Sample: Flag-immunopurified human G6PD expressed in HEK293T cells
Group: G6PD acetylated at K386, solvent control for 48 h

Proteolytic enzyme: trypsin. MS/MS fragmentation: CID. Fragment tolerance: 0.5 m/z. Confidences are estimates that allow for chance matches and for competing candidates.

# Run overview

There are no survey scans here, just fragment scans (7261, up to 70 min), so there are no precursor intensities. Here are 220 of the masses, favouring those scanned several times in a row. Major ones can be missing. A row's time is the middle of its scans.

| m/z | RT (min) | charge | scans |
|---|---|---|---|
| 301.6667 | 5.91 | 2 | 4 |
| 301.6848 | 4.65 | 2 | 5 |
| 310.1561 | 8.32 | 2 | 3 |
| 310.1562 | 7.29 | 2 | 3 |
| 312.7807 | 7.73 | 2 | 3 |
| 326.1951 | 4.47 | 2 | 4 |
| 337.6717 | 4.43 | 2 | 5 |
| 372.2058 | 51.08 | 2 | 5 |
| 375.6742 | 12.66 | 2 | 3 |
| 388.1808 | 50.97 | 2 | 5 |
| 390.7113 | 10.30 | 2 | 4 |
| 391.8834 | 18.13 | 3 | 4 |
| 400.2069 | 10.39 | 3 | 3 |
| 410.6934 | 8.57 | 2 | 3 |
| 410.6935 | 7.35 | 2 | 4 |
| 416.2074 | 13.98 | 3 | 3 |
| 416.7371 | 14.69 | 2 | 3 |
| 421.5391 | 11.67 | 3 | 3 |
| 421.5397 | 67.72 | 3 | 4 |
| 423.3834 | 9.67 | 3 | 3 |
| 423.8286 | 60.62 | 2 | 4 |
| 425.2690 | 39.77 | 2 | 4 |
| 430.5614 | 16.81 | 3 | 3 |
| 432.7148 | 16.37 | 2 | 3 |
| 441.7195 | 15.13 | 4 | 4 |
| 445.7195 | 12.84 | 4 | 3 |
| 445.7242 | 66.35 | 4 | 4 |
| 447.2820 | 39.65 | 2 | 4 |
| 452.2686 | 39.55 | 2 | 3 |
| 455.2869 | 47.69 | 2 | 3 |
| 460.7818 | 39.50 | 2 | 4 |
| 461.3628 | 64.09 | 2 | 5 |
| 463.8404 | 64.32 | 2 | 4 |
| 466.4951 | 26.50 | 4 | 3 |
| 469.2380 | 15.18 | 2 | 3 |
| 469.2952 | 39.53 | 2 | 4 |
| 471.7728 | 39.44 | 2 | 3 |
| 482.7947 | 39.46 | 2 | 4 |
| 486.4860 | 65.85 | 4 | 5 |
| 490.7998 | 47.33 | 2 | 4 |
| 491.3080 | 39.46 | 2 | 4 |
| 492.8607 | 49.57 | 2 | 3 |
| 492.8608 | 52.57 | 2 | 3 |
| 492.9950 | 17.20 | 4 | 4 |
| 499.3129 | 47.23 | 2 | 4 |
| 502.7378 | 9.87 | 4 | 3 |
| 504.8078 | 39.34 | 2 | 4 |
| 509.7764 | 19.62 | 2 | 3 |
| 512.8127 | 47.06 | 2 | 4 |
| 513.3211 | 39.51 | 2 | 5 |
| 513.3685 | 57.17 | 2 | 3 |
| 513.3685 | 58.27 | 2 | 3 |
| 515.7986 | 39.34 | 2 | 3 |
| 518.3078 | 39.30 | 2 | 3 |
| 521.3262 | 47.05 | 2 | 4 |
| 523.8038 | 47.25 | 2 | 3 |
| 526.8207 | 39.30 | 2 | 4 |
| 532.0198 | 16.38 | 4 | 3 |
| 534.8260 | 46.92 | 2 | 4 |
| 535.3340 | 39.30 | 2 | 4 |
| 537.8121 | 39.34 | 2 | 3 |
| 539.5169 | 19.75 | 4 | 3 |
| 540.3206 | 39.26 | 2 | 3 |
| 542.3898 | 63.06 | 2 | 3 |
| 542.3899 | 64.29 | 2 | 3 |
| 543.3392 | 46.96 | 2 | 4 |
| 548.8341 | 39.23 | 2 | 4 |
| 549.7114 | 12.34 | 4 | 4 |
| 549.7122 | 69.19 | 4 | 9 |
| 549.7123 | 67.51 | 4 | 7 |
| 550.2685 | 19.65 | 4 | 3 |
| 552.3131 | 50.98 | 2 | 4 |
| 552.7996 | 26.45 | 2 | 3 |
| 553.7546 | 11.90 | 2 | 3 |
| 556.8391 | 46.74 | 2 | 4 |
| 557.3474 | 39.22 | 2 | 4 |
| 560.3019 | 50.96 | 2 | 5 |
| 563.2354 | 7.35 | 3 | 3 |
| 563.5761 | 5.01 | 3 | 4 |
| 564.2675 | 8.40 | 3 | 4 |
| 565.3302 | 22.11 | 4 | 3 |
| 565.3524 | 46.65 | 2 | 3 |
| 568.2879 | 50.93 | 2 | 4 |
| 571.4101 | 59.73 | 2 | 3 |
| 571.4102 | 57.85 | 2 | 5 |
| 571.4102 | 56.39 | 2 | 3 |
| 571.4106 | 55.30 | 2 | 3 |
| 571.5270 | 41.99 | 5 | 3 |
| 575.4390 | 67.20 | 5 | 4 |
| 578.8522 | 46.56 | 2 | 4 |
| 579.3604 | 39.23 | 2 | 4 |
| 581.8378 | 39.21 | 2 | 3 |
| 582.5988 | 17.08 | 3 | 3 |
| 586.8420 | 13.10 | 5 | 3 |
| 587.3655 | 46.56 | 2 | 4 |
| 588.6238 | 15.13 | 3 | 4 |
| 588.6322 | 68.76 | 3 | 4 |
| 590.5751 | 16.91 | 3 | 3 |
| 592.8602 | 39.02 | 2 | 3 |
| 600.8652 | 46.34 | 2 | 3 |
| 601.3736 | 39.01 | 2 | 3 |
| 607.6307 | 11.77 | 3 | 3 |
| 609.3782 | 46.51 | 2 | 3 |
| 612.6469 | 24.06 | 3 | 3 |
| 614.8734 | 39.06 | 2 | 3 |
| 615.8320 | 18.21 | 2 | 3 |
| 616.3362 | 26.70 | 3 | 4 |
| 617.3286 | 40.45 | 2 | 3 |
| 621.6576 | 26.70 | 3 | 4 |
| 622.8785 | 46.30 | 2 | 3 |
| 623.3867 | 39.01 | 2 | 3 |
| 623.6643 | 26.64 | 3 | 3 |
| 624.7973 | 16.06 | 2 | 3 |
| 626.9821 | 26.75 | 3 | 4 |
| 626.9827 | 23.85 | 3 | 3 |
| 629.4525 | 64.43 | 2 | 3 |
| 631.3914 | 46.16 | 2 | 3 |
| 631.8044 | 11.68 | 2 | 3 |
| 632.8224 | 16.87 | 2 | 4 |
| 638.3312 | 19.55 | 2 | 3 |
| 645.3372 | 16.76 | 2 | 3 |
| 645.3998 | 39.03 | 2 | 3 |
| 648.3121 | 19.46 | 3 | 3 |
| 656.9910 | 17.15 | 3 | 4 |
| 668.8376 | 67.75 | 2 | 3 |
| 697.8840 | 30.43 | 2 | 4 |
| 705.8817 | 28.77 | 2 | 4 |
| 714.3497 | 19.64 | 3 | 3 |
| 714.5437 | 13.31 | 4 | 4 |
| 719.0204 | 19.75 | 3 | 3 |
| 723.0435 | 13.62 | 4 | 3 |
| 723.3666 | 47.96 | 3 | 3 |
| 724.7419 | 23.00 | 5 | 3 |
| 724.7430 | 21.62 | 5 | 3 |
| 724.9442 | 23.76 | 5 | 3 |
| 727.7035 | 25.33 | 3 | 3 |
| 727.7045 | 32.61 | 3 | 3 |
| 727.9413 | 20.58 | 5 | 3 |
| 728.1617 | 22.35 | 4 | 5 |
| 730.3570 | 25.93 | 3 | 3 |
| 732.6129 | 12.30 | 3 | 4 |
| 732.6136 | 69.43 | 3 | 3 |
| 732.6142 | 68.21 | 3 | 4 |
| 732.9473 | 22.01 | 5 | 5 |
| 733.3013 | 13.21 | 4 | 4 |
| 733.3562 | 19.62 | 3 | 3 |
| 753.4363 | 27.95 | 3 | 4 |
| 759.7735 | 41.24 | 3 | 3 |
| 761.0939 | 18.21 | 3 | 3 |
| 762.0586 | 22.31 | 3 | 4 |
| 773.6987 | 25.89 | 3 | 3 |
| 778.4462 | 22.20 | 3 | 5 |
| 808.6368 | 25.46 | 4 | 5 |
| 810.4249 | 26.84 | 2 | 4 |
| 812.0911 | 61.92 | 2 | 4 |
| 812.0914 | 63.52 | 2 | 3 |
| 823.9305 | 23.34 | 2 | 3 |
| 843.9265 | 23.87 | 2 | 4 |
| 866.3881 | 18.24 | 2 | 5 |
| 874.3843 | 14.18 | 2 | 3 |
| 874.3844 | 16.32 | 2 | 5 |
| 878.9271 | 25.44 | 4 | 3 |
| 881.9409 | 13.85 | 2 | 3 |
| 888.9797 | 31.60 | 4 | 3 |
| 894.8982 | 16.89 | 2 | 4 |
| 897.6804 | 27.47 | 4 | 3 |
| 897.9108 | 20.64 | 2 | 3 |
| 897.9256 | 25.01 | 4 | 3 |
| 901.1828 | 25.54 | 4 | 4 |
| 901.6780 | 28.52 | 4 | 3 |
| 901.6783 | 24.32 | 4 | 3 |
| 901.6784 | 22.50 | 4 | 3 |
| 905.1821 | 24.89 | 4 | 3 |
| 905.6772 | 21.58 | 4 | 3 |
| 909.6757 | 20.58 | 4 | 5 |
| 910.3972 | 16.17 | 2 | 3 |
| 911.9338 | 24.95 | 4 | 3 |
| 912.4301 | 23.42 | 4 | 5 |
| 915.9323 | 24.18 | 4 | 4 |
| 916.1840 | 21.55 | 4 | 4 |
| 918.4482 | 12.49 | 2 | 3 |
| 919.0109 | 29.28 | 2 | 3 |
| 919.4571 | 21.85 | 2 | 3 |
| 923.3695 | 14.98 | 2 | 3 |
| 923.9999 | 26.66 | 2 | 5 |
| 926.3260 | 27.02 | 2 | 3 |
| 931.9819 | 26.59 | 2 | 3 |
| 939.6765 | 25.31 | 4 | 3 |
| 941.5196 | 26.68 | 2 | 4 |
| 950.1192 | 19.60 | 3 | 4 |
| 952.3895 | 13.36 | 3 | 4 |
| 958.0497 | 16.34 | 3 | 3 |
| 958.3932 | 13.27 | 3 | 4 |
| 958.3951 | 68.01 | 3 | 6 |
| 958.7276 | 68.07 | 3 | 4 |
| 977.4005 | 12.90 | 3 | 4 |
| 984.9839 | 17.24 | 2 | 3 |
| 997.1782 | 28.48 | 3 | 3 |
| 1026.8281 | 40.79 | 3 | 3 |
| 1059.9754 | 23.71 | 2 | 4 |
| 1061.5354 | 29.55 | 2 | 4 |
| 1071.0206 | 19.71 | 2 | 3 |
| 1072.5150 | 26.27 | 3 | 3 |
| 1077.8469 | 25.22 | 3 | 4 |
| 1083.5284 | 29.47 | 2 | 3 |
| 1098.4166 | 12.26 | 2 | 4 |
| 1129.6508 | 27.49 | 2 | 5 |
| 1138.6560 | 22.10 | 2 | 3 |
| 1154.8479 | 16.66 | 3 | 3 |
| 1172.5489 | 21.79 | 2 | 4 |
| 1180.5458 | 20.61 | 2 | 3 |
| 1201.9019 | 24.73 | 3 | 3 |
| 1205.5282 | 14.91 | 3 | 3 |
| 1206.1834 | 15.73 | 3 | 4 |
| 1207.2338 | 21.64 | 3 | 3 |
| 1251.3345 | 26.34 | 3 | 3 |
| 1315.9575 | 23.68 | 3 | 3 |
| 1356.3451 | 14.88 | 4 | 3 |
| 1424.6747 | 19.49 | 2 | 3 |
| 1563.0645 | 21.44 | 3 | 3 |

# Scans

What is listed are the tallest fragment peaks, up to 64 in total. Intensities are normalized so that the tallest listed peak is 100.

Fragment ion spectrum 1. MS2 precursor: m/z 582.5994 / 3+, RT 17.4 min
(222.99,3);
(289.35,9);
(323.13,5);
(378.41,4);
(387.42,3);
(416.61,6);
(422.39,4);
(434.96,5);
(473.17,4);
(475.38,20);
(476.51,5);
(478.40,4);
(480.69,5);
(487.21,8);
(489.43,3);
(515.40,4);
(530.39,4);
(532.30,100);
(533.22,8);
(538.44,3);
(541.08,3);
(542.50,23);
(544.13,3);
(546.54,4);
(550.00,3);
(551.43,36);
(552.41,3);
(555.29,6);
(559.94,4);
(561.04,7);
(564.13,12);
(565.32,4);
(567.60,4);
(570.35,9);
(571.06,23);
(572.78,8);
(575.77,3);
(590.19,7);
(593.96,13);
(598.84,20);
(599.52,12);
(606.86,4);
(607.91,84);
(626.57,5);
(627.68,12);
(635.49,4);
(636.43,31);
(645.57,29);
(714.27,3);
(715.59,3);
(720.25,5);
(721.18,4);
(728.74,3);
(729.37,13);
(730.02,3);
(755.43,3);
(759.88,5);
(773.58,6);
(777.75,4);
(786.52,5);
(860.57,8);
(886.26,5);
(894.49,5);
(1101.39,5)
Top hit: SC[+57.0215]PQWNSLSTC[+57.0215]HIR [fairly confident, 90%]
From: DNA damage-regulated autophagy modulator protein 1 (DRAM1, Q8N682)
Fragment ions:
(222.99,3) <?>;
(289.35,9) <?>;
(323.13,5) <?>;
(378.41,4) <?>;
(387.42,3) <?>;
(416.61,6) <?>;
(422.39,4) <?>;
(434.96,5) <?>;
(473.17,4) <?>;
(475.38,20) <?>;
(476.51,5) <?>;
(478.40,4) <?>;
(480.69,5) <?>;
(487.21,8) <?>;
(489.43,3) <?>;
(515.40,4) <?>;
(530.39,4) <?>;
(532.30,100) <?>;
(533.22,8) <?>;
(538.44,3) <?>;
(541.08,3) <?>;
(542.50,23) <?>;
(544.13,3) <?>;
(546.54,4) <?>;
(550.00,3) <?>;
(551.43,36) <?>;
(552.41,3) <?>;
(555.29,6) <?>;
(559.94,4) <?>;
(561.04,7) <?>;
(564.13,12) <?>;
(565.32,4) <?>;
(567.60,4) <?>;
(570.35,9) <?>;
(571.06,23) <?>;
(572.78,8) <?>;
(575.77,3) <?>;
(590.19,7) <?>;
(593.96,13) <?>;
(598.84,20) <?>;
(599.52,12) <?>;
(606.86,4) <?>;
(607.91,84) <?>;
(626.57,5) <?>;
(627.68,12) <?>;
(635.49,4) <?>;
(636.43,31) <?>;
(645.57,29) <?>;
(714.27,3) <?>;
(715.59,3) <?>;
(720.25,5) <?>;
(721.18,4) <?>;
(728.74,3) <?>;
(729.37,13) <?>;
(730.02,3) <b12(2+)>;
(755.43,3) <?>;
(759.88,5) <?>;
(773.58,6) <?>;
(777.75,4) <?>;
(786.52,5) <b13(2+)>;
(860.57,8) <b7>;
(886.26,5) <?>;
(894.49,5) <?>;
(1101.39,5) <?>

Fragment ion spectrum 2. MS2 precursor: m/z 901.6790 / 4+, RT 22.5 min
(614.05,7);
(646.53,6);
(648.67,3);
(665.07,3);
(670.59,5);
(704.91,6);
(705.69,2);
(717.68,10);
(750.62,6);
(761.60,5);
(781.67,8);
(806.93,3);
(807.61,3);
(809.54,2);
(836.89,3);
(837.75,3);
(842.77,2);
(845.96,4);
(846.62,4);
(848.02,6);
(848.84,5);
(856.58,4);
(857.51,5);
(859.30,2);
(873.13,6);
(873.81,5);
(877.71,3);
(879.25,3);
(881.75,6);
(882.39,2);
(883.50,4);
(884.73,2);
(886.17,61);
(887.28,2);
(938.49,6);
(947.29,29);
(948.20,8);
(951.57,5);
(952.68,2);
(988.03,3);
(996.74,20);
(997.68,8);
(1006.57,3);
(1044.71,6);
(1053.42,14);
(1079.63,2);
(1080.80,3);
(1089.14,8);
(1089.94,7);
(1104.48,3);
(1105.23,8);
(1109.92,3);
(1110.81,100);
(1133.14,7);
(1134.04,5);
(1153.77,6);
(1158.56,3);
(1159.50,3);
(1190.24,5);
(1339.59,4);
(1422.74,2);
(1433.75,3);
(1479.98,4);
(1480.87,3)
Top hit: DVMQNHLLQM[+15.9949]LC[+57.0215]LVAMEKPASTNSDDVRDEK [fairly confident, 85%]; or DVM[+15.9949]QNHLLQMLC[+57.0215]LVAMEKPASTNSDDVRDEK [doubtful, 10%]
The fragments leave the site open.
From: Glucose-6-phosphate 1-dehydrogenase (G6PD, P11413)
Fragment ions under the best match:
(614.05,7) <?>;
(646.53,6) <?>;
(648.67,3) <?>;
(665.07,3) <?>;
(670.59,5) <?>;
(704.91,6) <?>;
(705.69,2) <?>;
(717.68,10) <y13(2+)>;
(750.62,6) <?>;
(761.60,5) <?>;
(781.67,8) <?>;
(806.93,3) <?>;
(807.61,3) <?>;
(809.54,2) <?>;
(836.89,3) <?>;
(837.75,3) <?>;
(842.77,2) <?>;
(845.96,4) <y15(2+)>;
(846.62,4) <?>;
(848.02,6) <?>;
(848.84,5) <?>;
(856.58,4) <?>;
(857.51,5) <?>;
(859.30,2) <?>;
(873.13,6) <?>;
(873.81,5) <?>;
(877.71,3) <?>;
(879.25,3) <?>;
(881.75,6) <?>;
(882.39,2) <?>;
(883.50,4) <?>;
(884.73,2) <?>;
(886.17,61) <?>;
(887.28,2) <?>;
(938.49,6) <?>;
(947.29,29) <y17(2+)>;
(948.20,8) <?>;
(951.57,5) <b8>;
(952.68,2) <b8 isotope>;
(988.03,3) <?>;
(996.74,20) <y18(2+)>;
(997.68,8) <?>;
(1006.57,3) <?>;
(1044.71,6) <?>;
(1053.42,14) <y19(2+)>;
(1079.63,2) <b9>;
(1080.80,3) <?>;
(1089.14,8) <?>;
(1089.94,7) <?>;
(1104.48,3) <?>;
(1105.23,8) <?>;
(1109.92,3) <?>;
(1110.81,100) <?>;
(1133.14,7) <y20(2+)>;
(1134.04,5) <?>;
(1153.77,6) <?>;
(1158.56,3) <?>;
(1159.50,3) <?>;
(1190.24,5) <?>;
(1339.59,4) <b11>;
(1422.74,2) <?>;
(1433.75,3) <y13>;
(1479.98,4) <?>;
(1480.87,3) <?>

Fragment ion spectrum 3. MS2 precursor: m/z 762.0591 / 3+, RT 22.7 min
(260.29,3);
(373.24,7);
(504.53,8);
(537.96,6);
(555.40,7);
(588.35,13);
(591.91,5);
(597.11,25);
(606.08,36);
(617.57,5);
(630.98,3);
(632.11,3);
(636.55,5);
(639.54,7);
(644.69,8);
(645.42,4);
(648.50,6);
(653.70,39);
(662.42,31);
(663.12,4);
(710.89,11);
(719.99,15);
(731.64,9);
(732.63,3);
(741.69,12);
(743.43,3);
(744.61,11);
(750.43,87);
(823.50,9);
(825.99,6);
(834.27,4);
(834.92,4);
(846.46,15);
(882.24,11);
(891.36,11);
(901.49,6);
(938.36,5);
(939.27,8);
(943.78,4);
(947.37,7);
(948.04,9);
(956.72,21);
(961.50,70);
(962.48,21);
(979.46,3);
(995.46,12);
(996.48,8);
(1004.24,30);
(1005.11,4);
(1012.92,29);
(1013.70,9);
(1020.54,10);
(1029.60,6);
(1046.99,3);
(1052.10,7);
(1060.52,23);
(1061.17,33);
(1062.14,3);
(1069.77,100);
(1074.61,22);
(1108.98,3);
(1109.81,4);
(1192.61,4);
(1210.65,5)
Top hit: IITHPNFN[+0.9840]GNTLDNDIMLIK [fairly confident, 95%]
From: Trypsin (P00761, Sus scrofa), a common contaminant
Fragment ions:
(260.29,3) <y2>;
(373.24,7) <y3>;
(504.53,8) <?>;
(537.96,6) <y9(2+)>;
(555.40,7) <b10(2+)>;
(588.35,13) <y10(2+)>;
(591.91,5) <?>;
(597.11,25) <?>;
(606.08,36) <b11(2+)>;
(617.57,5) <?>;
(630.98,3) <?>;
(632.11,3) <?>;
(636.55,5) <?>;
(639.54,7) <?>;
(644.69,8) <?>;
(645.42,4) <y11(2+)>;
(648.50,6) <?>;
(653.70,39) <?>;
(662.42,31) <b12(2+)>;
(663.12,4) <?>;
(710.89,11) <b13-H2O(2+)>;
(719.99,15) <b13(2+)>;
(731.64,9) <y13(2+)>;
(732.63,3) <?>;
(741.69,12) <?>;
(743.43,3) <?>;
(744.61,11) <?>;
(750.43,87) <?>;
(823.50,9) <b7>;
(825.99,6) <?>;
(834.27,4) <?>;
(834.92,4) <?>;
(846.46,15) <y7>;
(882.24,11) <?>;
(891.36,11) <b16(2+)>;
(901.49,6) <y16-H2O(2+)>;
(938.36,5) <b8>;
(939.27,8) <?>;
(943.78,4) <?>;
(947.37,7) <?>;
(948.04,9) <?>;
(956.72,21) <b17(2+)>;
(961.50,70) <y8>;
(962.48,21) <y8 isotope>;
(979.46,3) <?>;
(995.46,12) <b9>;
(996.48,8) <b9 isotope>;
(1004.24,30) <b18-H2O(2+)>;
(1005.11,4) <?>;
(1012.92,29) <b18(2+)>;
(1013.70,9) <?>;
(1020.54,10) <y18-H2O(2+)>;
(1029.60,6) <y18(2+)>;
(1046.99,3) <?>;
(1052.10,7) <?>;
(1060.52,23) <b19-H2O(2+)>;
(1061.17,33) <?>;
(1062.14,3) <?>;
(1069.77,100) <b19(2+)>;
(1074.61,22) <y9>;
(1108.98,3) <?>;
(1109.81,4) <?>;
(1192.61,4) <b11-H2O>;
(1210.65,5) <b11>

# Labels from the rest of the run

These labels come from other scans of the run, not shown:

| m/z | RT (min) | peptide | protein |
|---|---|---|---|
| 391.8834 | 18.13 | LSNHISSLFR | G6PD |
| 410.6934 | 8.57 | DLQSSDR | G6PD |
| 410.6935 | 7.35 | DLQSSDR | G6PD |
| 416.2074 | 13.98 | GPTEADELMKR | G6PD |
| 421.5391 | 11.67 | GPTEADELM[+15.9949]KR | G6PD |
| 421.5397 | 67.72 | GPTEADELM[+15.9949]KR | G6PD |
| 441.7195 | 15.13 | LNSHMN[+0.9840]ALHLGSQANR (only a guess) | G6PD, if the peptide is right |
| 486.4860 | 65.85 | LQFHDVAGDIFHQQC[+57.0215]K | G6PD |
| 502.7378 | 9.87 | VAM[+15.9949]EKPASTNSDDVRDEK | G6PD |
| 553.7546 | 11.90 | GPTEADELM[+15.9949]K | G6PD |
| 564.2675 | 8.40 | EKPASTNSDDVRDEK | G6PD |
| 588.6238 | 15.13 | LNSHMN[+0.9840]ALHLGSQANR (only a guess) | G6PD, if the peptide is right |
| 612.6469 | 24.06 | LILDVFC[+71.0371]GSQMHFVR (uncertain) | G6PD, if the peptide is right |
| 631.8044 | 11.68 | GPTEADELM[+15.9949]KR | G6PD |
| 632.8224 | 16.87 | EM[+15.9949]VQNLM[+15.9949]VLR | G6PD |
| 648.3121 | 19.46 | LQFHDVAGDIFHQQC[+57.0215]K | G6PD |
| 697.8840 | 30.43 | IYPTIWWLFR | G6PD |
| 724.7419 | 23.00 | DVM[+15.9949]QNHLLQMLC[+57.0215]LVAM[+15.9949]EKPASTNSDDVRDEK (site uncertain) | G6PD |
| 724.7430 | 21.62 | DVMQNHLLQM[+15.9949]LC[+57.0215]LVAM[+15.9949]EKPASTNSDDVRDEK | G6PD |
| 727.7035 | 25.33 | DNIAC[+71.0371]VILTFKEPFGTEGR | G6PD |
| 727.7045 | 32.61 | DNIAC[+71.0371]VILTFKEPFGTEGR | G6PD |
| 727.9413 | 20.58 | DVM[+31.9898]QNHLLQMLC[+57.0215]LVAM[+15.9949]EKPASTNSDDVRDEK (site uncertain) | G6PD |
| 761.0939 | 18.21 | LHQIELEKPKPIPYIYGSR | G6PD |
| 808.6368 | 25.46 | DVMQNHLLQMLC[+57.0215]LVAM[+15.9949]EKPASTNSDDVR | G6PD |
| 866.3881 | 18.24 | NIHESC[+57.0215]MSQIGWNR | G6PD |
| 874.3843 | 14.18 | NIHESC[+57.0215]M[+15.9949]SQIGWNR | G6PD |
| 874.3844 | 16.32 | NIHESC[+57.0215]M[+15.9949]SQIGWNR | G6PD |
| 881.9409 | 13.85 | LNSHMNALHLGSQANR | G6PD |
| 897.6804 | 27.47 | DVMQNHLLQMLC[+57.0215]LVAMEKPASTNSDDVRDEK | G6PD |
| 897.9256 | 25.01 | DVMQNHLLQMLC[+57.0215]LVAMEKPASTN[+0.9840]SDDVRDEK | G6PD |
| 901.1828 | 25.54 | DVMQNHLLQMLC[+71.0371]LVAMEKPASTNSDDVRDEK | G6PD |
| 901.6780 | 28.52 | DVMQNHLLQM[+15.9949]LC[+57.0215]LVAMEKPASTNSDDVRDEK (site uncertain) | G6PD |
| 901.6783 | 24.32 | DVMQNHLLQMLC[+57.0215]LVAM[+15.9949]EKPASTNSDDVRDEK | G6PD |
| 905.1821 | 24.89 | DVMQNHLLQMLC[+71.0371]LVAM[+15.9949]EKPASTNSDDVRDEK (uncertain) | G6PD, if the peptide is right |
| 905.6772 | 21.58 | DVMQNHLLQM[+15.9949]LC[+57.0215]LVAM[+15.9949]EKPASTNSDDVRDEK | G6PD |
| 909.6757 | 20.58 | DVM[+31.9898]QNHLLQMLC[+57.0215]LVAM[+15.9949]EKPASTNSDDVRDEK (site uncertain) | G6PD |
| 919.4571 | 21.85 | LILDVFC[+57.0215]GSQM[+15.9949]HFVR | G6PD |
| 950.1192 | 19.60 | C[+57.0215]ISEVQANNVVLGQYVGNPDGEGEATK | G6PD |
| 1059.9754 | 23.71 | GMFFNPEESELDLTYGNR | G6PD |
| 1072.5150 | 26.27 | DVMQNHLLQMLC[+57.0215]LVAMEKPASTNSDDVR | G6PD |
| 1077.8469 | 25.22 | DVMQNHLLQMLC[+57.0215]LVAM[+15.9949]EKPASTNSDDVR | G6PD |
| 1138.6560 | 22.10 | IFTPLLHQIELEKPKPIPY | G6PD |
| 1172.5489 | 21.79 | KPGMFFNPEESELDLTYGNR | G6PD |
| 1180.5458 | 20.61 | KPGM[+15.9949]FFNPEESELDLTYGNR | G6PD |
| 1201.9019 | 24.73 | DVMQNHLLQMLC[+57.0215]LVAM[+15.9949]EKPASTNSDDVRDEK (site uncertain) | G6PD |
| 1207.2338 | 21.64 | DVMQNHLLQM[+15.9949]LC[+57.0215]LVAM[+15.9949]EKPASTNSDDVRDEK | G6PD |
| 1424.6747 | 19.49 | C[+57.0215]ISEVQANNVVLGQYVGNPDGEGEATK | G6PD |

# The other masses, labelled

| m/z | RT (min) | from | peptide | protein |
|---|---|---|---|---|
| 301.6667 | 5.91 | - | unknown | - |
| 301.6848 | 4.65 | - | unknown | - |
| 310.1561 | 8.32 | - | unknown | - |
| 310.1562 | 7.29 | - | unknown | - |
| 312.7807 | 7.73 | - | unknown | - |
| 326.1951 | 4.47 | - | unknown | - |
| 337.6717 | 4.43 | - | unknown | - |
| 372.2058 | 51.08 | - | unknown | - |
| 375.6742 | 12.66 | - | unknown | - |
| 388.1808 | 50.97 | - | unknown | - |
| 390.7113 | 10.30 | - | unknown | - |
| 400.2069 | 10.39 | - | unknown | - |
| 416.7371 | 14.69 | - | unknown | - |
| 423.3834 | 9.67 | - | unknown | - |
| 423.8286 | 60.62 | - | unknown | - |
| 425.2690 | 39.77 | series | likely an ethoxylated polymer, one of a series 44.026 Da apart in neutral mass | - |
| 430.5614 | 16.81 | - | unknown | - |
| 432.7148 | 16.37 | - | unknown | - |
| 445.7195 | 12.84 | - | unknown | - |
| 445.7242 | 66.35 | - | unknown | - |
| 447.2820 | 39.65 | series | likely an ethoxylated polymer, one of a series 44.026 Da apart in neutral mass | - |
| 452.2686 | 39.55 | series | likely an ethoxylated polymer, one of a series 44.026 Da apart in neutral mass | - |
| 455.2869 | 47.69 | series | likely an ethoxylated polymer, one of a series 44.026 Da apart in neutral mass | - |
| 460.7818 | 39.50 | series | likely an ethoxylated polymer, one of a series 44.026 Da apart in neutral mass | - |
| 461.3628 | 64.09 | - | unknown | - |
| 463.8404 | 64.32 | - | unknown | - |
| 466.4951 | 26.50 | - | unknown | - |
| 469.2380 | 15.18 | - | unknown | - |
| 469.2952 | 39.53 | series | likely an ethoxylated polymer, one of a series 44.026 Da apart in neutral mass | - |
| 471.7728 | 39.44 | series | likely an ethoxylated polymer, one of a series 44.026 Da apart in neutral mass | - |
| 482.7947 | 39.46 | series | likely an ethoxylated polymer, one of a series 44.026 Da apart in neutral mass | - |
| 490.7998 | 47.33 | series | likely an ethoxylated polymer, one of a series 44.026 Da apart in neutral mass | - |
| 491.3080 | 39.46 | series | likely an ethoxylated polymer, one of a series 44.026 Da apart in neutral mass | - |
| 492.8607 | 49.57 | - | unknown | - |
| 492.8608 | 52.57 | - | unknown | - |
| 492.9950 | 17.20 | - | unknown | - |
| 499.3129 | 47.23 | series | likely an ethoxylated polymer, one of a series 44.026 Da apart in neutral mass | - |
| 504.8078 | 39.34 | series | likely an ethoxylated polymer, one of a series 44.026 Da apart in neutral mass | - |
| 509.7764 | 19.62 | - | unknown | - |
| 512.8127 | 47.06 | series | likely an ethoxylated polymer, one of a series 44.026 Da apart in neutral mass | - |
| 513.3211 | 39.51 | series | likely an ethoxylated polymer, one of a series 44.026 Da apart in neutral mass | - |
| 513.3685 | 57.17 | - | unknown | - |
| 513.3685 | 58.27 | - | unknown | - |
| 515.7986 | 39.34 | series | likely an ethoxylated polymer, one of a series 44.026 Da apart in neutral mass | - |
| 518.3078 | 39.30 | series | likely an ethoxylated polymer, one of a series 44.026 Da apart in neutral mass | - |
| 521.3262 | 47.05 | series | likely an ethoxylated polymer, one of a series 44.026 Da apart in neutral mass | - |
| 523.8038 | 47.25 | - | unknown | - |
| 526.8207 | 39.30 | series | likely an ethoxylated polymer, one of a series 44.026 Da apart in neutral mass | - |
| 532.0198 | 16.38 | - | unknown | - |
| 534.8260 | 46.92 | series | likely an ethoxylated polymer, one of a series 44.026 Da apart in neutral mass | - |
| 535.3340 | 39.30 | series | likely an ethoxylated polymer, one of a series 44.026 Da apart in neutral mass | - |
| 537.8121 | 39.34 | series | likely an ethoxylated polymer, one of a series 44.026 Da apart in neutral mass | - |
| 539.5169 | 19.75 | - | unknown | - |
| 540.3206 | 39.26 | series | likely an ethoxylated polymer, one of a series 44.026 Da apart in neutral mass | - |
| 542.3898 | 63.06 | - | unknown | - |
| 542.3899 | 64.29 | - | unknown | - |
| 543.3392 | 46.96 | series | likely an ethoxylated polymer, one of a series 44.026 Da apart in neutral mass | - |
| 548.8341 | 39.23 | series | likely an ethoxylated polymer, one of a series 44.026 Da apart in neutral mass | - |
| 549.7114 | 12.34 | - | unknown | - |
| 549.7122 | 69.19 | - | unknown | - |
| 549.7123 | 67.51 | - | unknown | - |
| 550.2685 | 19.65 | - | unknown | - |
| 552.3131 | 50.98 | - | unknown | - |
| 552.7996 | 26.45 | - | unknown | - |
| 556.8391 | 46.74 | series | likely an ethoxylated polymer, one of a series 44.026 Da apart in neutral mass | - |
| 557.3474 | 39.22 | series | likely an ethoxylated polymer, one of a series 44.026 Da apart in neutral mass | - |
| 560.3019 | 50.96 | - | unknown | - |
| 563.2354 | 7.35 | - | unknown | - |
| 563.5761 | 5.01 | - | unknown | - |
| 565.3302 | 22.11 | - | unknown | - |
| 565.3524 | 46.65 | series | likely an ethoxylated polymer, one of a series 44.026 Da apart in neutral mass | - |
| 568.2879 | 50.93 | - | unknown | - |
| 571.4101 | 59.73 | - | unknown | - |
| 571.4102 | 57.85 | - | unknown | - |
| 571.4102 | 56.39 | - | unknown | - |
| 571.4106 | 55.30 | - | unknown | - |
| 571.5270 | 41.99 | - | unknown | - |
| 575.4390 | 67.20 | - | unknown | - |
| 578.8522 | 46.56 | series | likely an ethoxylated polymer, one of a series 44.026 Da apart in neutral mass | - |
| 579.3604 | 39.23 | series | likely an ethoxylated polymer, one of a series 44.026 Da apart in neutral mass | - |
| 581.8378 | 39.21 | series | likely an ethoxylated polymer, one of a series 44.026 Da apart in neutral mass | - |
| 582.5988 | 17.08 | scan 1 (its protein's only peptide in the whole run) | SC[+57.0215]PQWNSLSTC[+57.0215]HIR | DRAM1 (rests on one peptide) |
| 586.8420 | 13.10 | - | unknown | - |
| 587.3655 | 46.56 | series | likely an ethoxylated polymer, one of a series 44.026 Da apart in neutral mass | - |
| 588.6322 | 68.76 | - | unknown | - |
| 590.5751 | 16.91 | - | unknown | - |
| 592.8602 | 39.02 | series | likely an ethoxylated polymer, one of a series 44.026 Da apart in neutral mass | - |
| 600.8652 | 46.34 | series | likely an ethoxylated polymer, one of a series 44.026 Da apart in neutral mass | - |
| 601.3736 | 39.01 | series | likely an ethoxylated polymer, one of a series 44.026 Da apart in neutral mass | - |
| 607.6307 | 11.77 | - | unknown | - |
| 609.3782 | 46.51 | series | likely an ethoxylated polymer, one of a series 44.026 Da apart in neutral mass | - |
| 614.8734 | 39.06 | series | likely an ethoxylated polymer, one of a series 44.026 Da apart in neutral mass | - |
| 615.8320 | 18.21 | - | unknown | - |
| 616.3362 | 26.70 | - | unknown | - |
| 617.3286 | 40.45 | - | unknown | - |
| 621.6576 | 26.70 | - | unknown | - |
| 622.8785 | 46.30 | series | likely an ethoxylated polymer, one of a series 44.026 Da apart in neutral mass | - |
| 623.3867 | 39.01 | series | likely an ethoxylated polymer, one of a series 44.026 Da apart in neutral mass | - |
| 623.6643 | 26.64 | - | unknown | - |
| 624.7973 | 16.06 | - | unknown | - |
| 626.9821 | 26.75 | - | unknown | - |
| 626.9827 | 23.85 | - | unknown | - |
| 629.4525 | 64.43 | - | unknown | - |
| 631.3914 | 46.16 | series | likely an ethoxylated polymer, one of a series 44.026 Da apart in neutral mass | - |
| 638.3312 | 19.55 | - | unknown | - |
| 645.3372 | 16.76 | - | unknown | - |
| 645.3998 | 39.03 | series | likely an ethoxylated polymer, one of a series 44.026 Da apart in neutral mass | - |
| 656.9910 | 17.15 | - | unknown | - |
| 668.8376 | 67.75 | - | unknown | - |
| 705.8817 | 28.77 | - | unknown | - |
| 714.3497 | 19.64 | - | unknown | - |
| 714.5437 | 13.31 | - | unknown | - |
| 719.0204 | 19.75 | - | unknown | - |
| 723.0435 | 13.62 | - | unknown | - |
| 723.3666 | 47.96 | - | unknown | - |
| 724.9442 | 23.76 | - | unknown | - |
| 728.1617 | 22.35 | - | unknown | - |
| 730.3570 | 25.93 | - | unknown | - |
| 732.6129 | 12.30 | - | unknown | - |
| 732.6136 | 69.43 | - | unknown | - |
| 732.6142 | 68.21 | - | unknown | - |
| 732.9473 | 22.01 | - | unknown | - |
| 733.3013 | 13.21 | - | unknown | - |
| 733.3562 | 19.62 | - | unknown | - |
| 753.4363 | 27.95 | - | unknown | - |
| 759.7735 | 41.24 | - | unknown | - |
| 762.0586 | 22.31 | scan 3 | IITHPNFN[+0.9840]GNTLDNDIMLIK | Trypsin (P00761) of Sus scrofa, a contaminant |
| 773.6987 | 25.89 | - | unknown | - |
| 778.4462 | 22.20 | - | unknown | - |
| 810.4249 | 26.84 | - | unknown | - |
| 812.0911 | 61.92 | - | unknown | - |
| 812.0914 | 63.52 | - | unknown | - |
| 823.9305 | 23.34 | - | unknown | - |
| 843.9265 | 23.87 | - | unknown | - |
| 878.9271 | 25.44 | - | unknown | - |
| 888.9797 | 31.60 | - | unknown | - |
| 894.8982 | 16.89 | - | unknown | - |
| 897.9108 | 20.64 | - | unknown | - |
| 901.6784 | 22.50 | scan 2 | DVMQNHLLQM[+15.9949]LC[+57.0215]LVAMEKPASTNSDDVRDEK (site uncertain) | G6PD |
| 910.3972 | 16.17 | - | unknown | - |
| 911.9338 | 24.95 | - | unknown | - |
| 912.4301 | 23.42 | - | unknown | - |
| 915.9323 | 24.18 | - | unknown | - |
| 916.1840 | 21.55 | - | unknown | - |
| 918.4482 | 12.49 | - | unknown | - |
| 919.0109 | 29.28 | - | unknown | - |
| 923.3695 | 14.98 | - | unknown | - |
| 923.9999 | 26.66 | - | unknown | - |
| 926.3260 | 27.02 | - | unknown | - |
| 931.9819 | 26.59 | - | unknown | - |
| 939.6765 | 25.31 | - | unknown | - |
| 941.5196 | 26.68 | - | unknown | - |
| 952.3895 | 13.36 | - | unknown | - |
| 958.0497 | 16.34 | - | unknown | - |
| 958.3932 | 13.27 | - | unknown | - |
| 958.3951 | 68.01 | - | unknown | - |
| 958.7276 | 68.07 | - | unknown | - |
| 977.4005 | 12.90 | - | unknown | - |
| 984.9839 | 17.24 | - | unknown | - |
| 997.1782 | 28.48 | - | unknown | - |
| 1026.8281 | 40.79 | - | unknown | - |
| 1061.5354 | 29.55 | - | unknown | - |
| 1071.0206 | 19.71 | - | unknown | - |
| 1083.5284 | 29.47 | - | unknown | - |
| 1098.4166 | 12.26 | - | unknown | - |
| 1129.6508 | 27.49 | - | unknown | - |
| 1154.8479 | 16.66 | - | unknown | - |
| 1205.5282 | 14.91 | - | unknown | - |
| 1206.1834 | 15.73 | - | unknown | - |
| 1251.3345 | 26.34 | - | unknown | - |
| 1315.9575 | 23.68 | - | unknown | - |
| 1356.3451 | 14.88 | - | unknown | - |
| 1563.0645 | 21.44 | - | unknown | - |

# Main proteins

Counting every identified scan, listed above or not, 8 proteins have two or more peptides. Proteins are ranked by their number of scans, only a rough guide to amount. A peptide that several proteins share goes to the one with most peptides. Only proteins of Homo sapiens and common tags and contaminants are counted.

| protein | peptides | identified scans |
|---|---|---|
| Glucose-6-phosphate 1-dehydrogenase (G6PD, P11413) | 91 | 2081 |
| Keratin, type I cytoskeletal 10 (KRT10, P13645), a common contaminant | 16 | 26 |
| Keratin, type II cytoskeletal 1 (KRT1, P04264), a common contaminant | 22 | 24 |
| Trypsin (P00761, Sus scrofa), a common contaminant | 4 | 11 |
| 60 kDa heat shock protein, mitochondrial (HSPD1, P10809) | 4 | 7 |
| Keratin, type II cytoskeletal 2 epidermal (KRT2, P35908), a common contaminant | 5 | 5 |
| Keratin, type I cytoskeletal 9 (KRT9, P35527), a common contaminant | 4 | 5 |
| T-complex protein 1 subunit zeta (CCT6A, P40227) | 2 | 2 |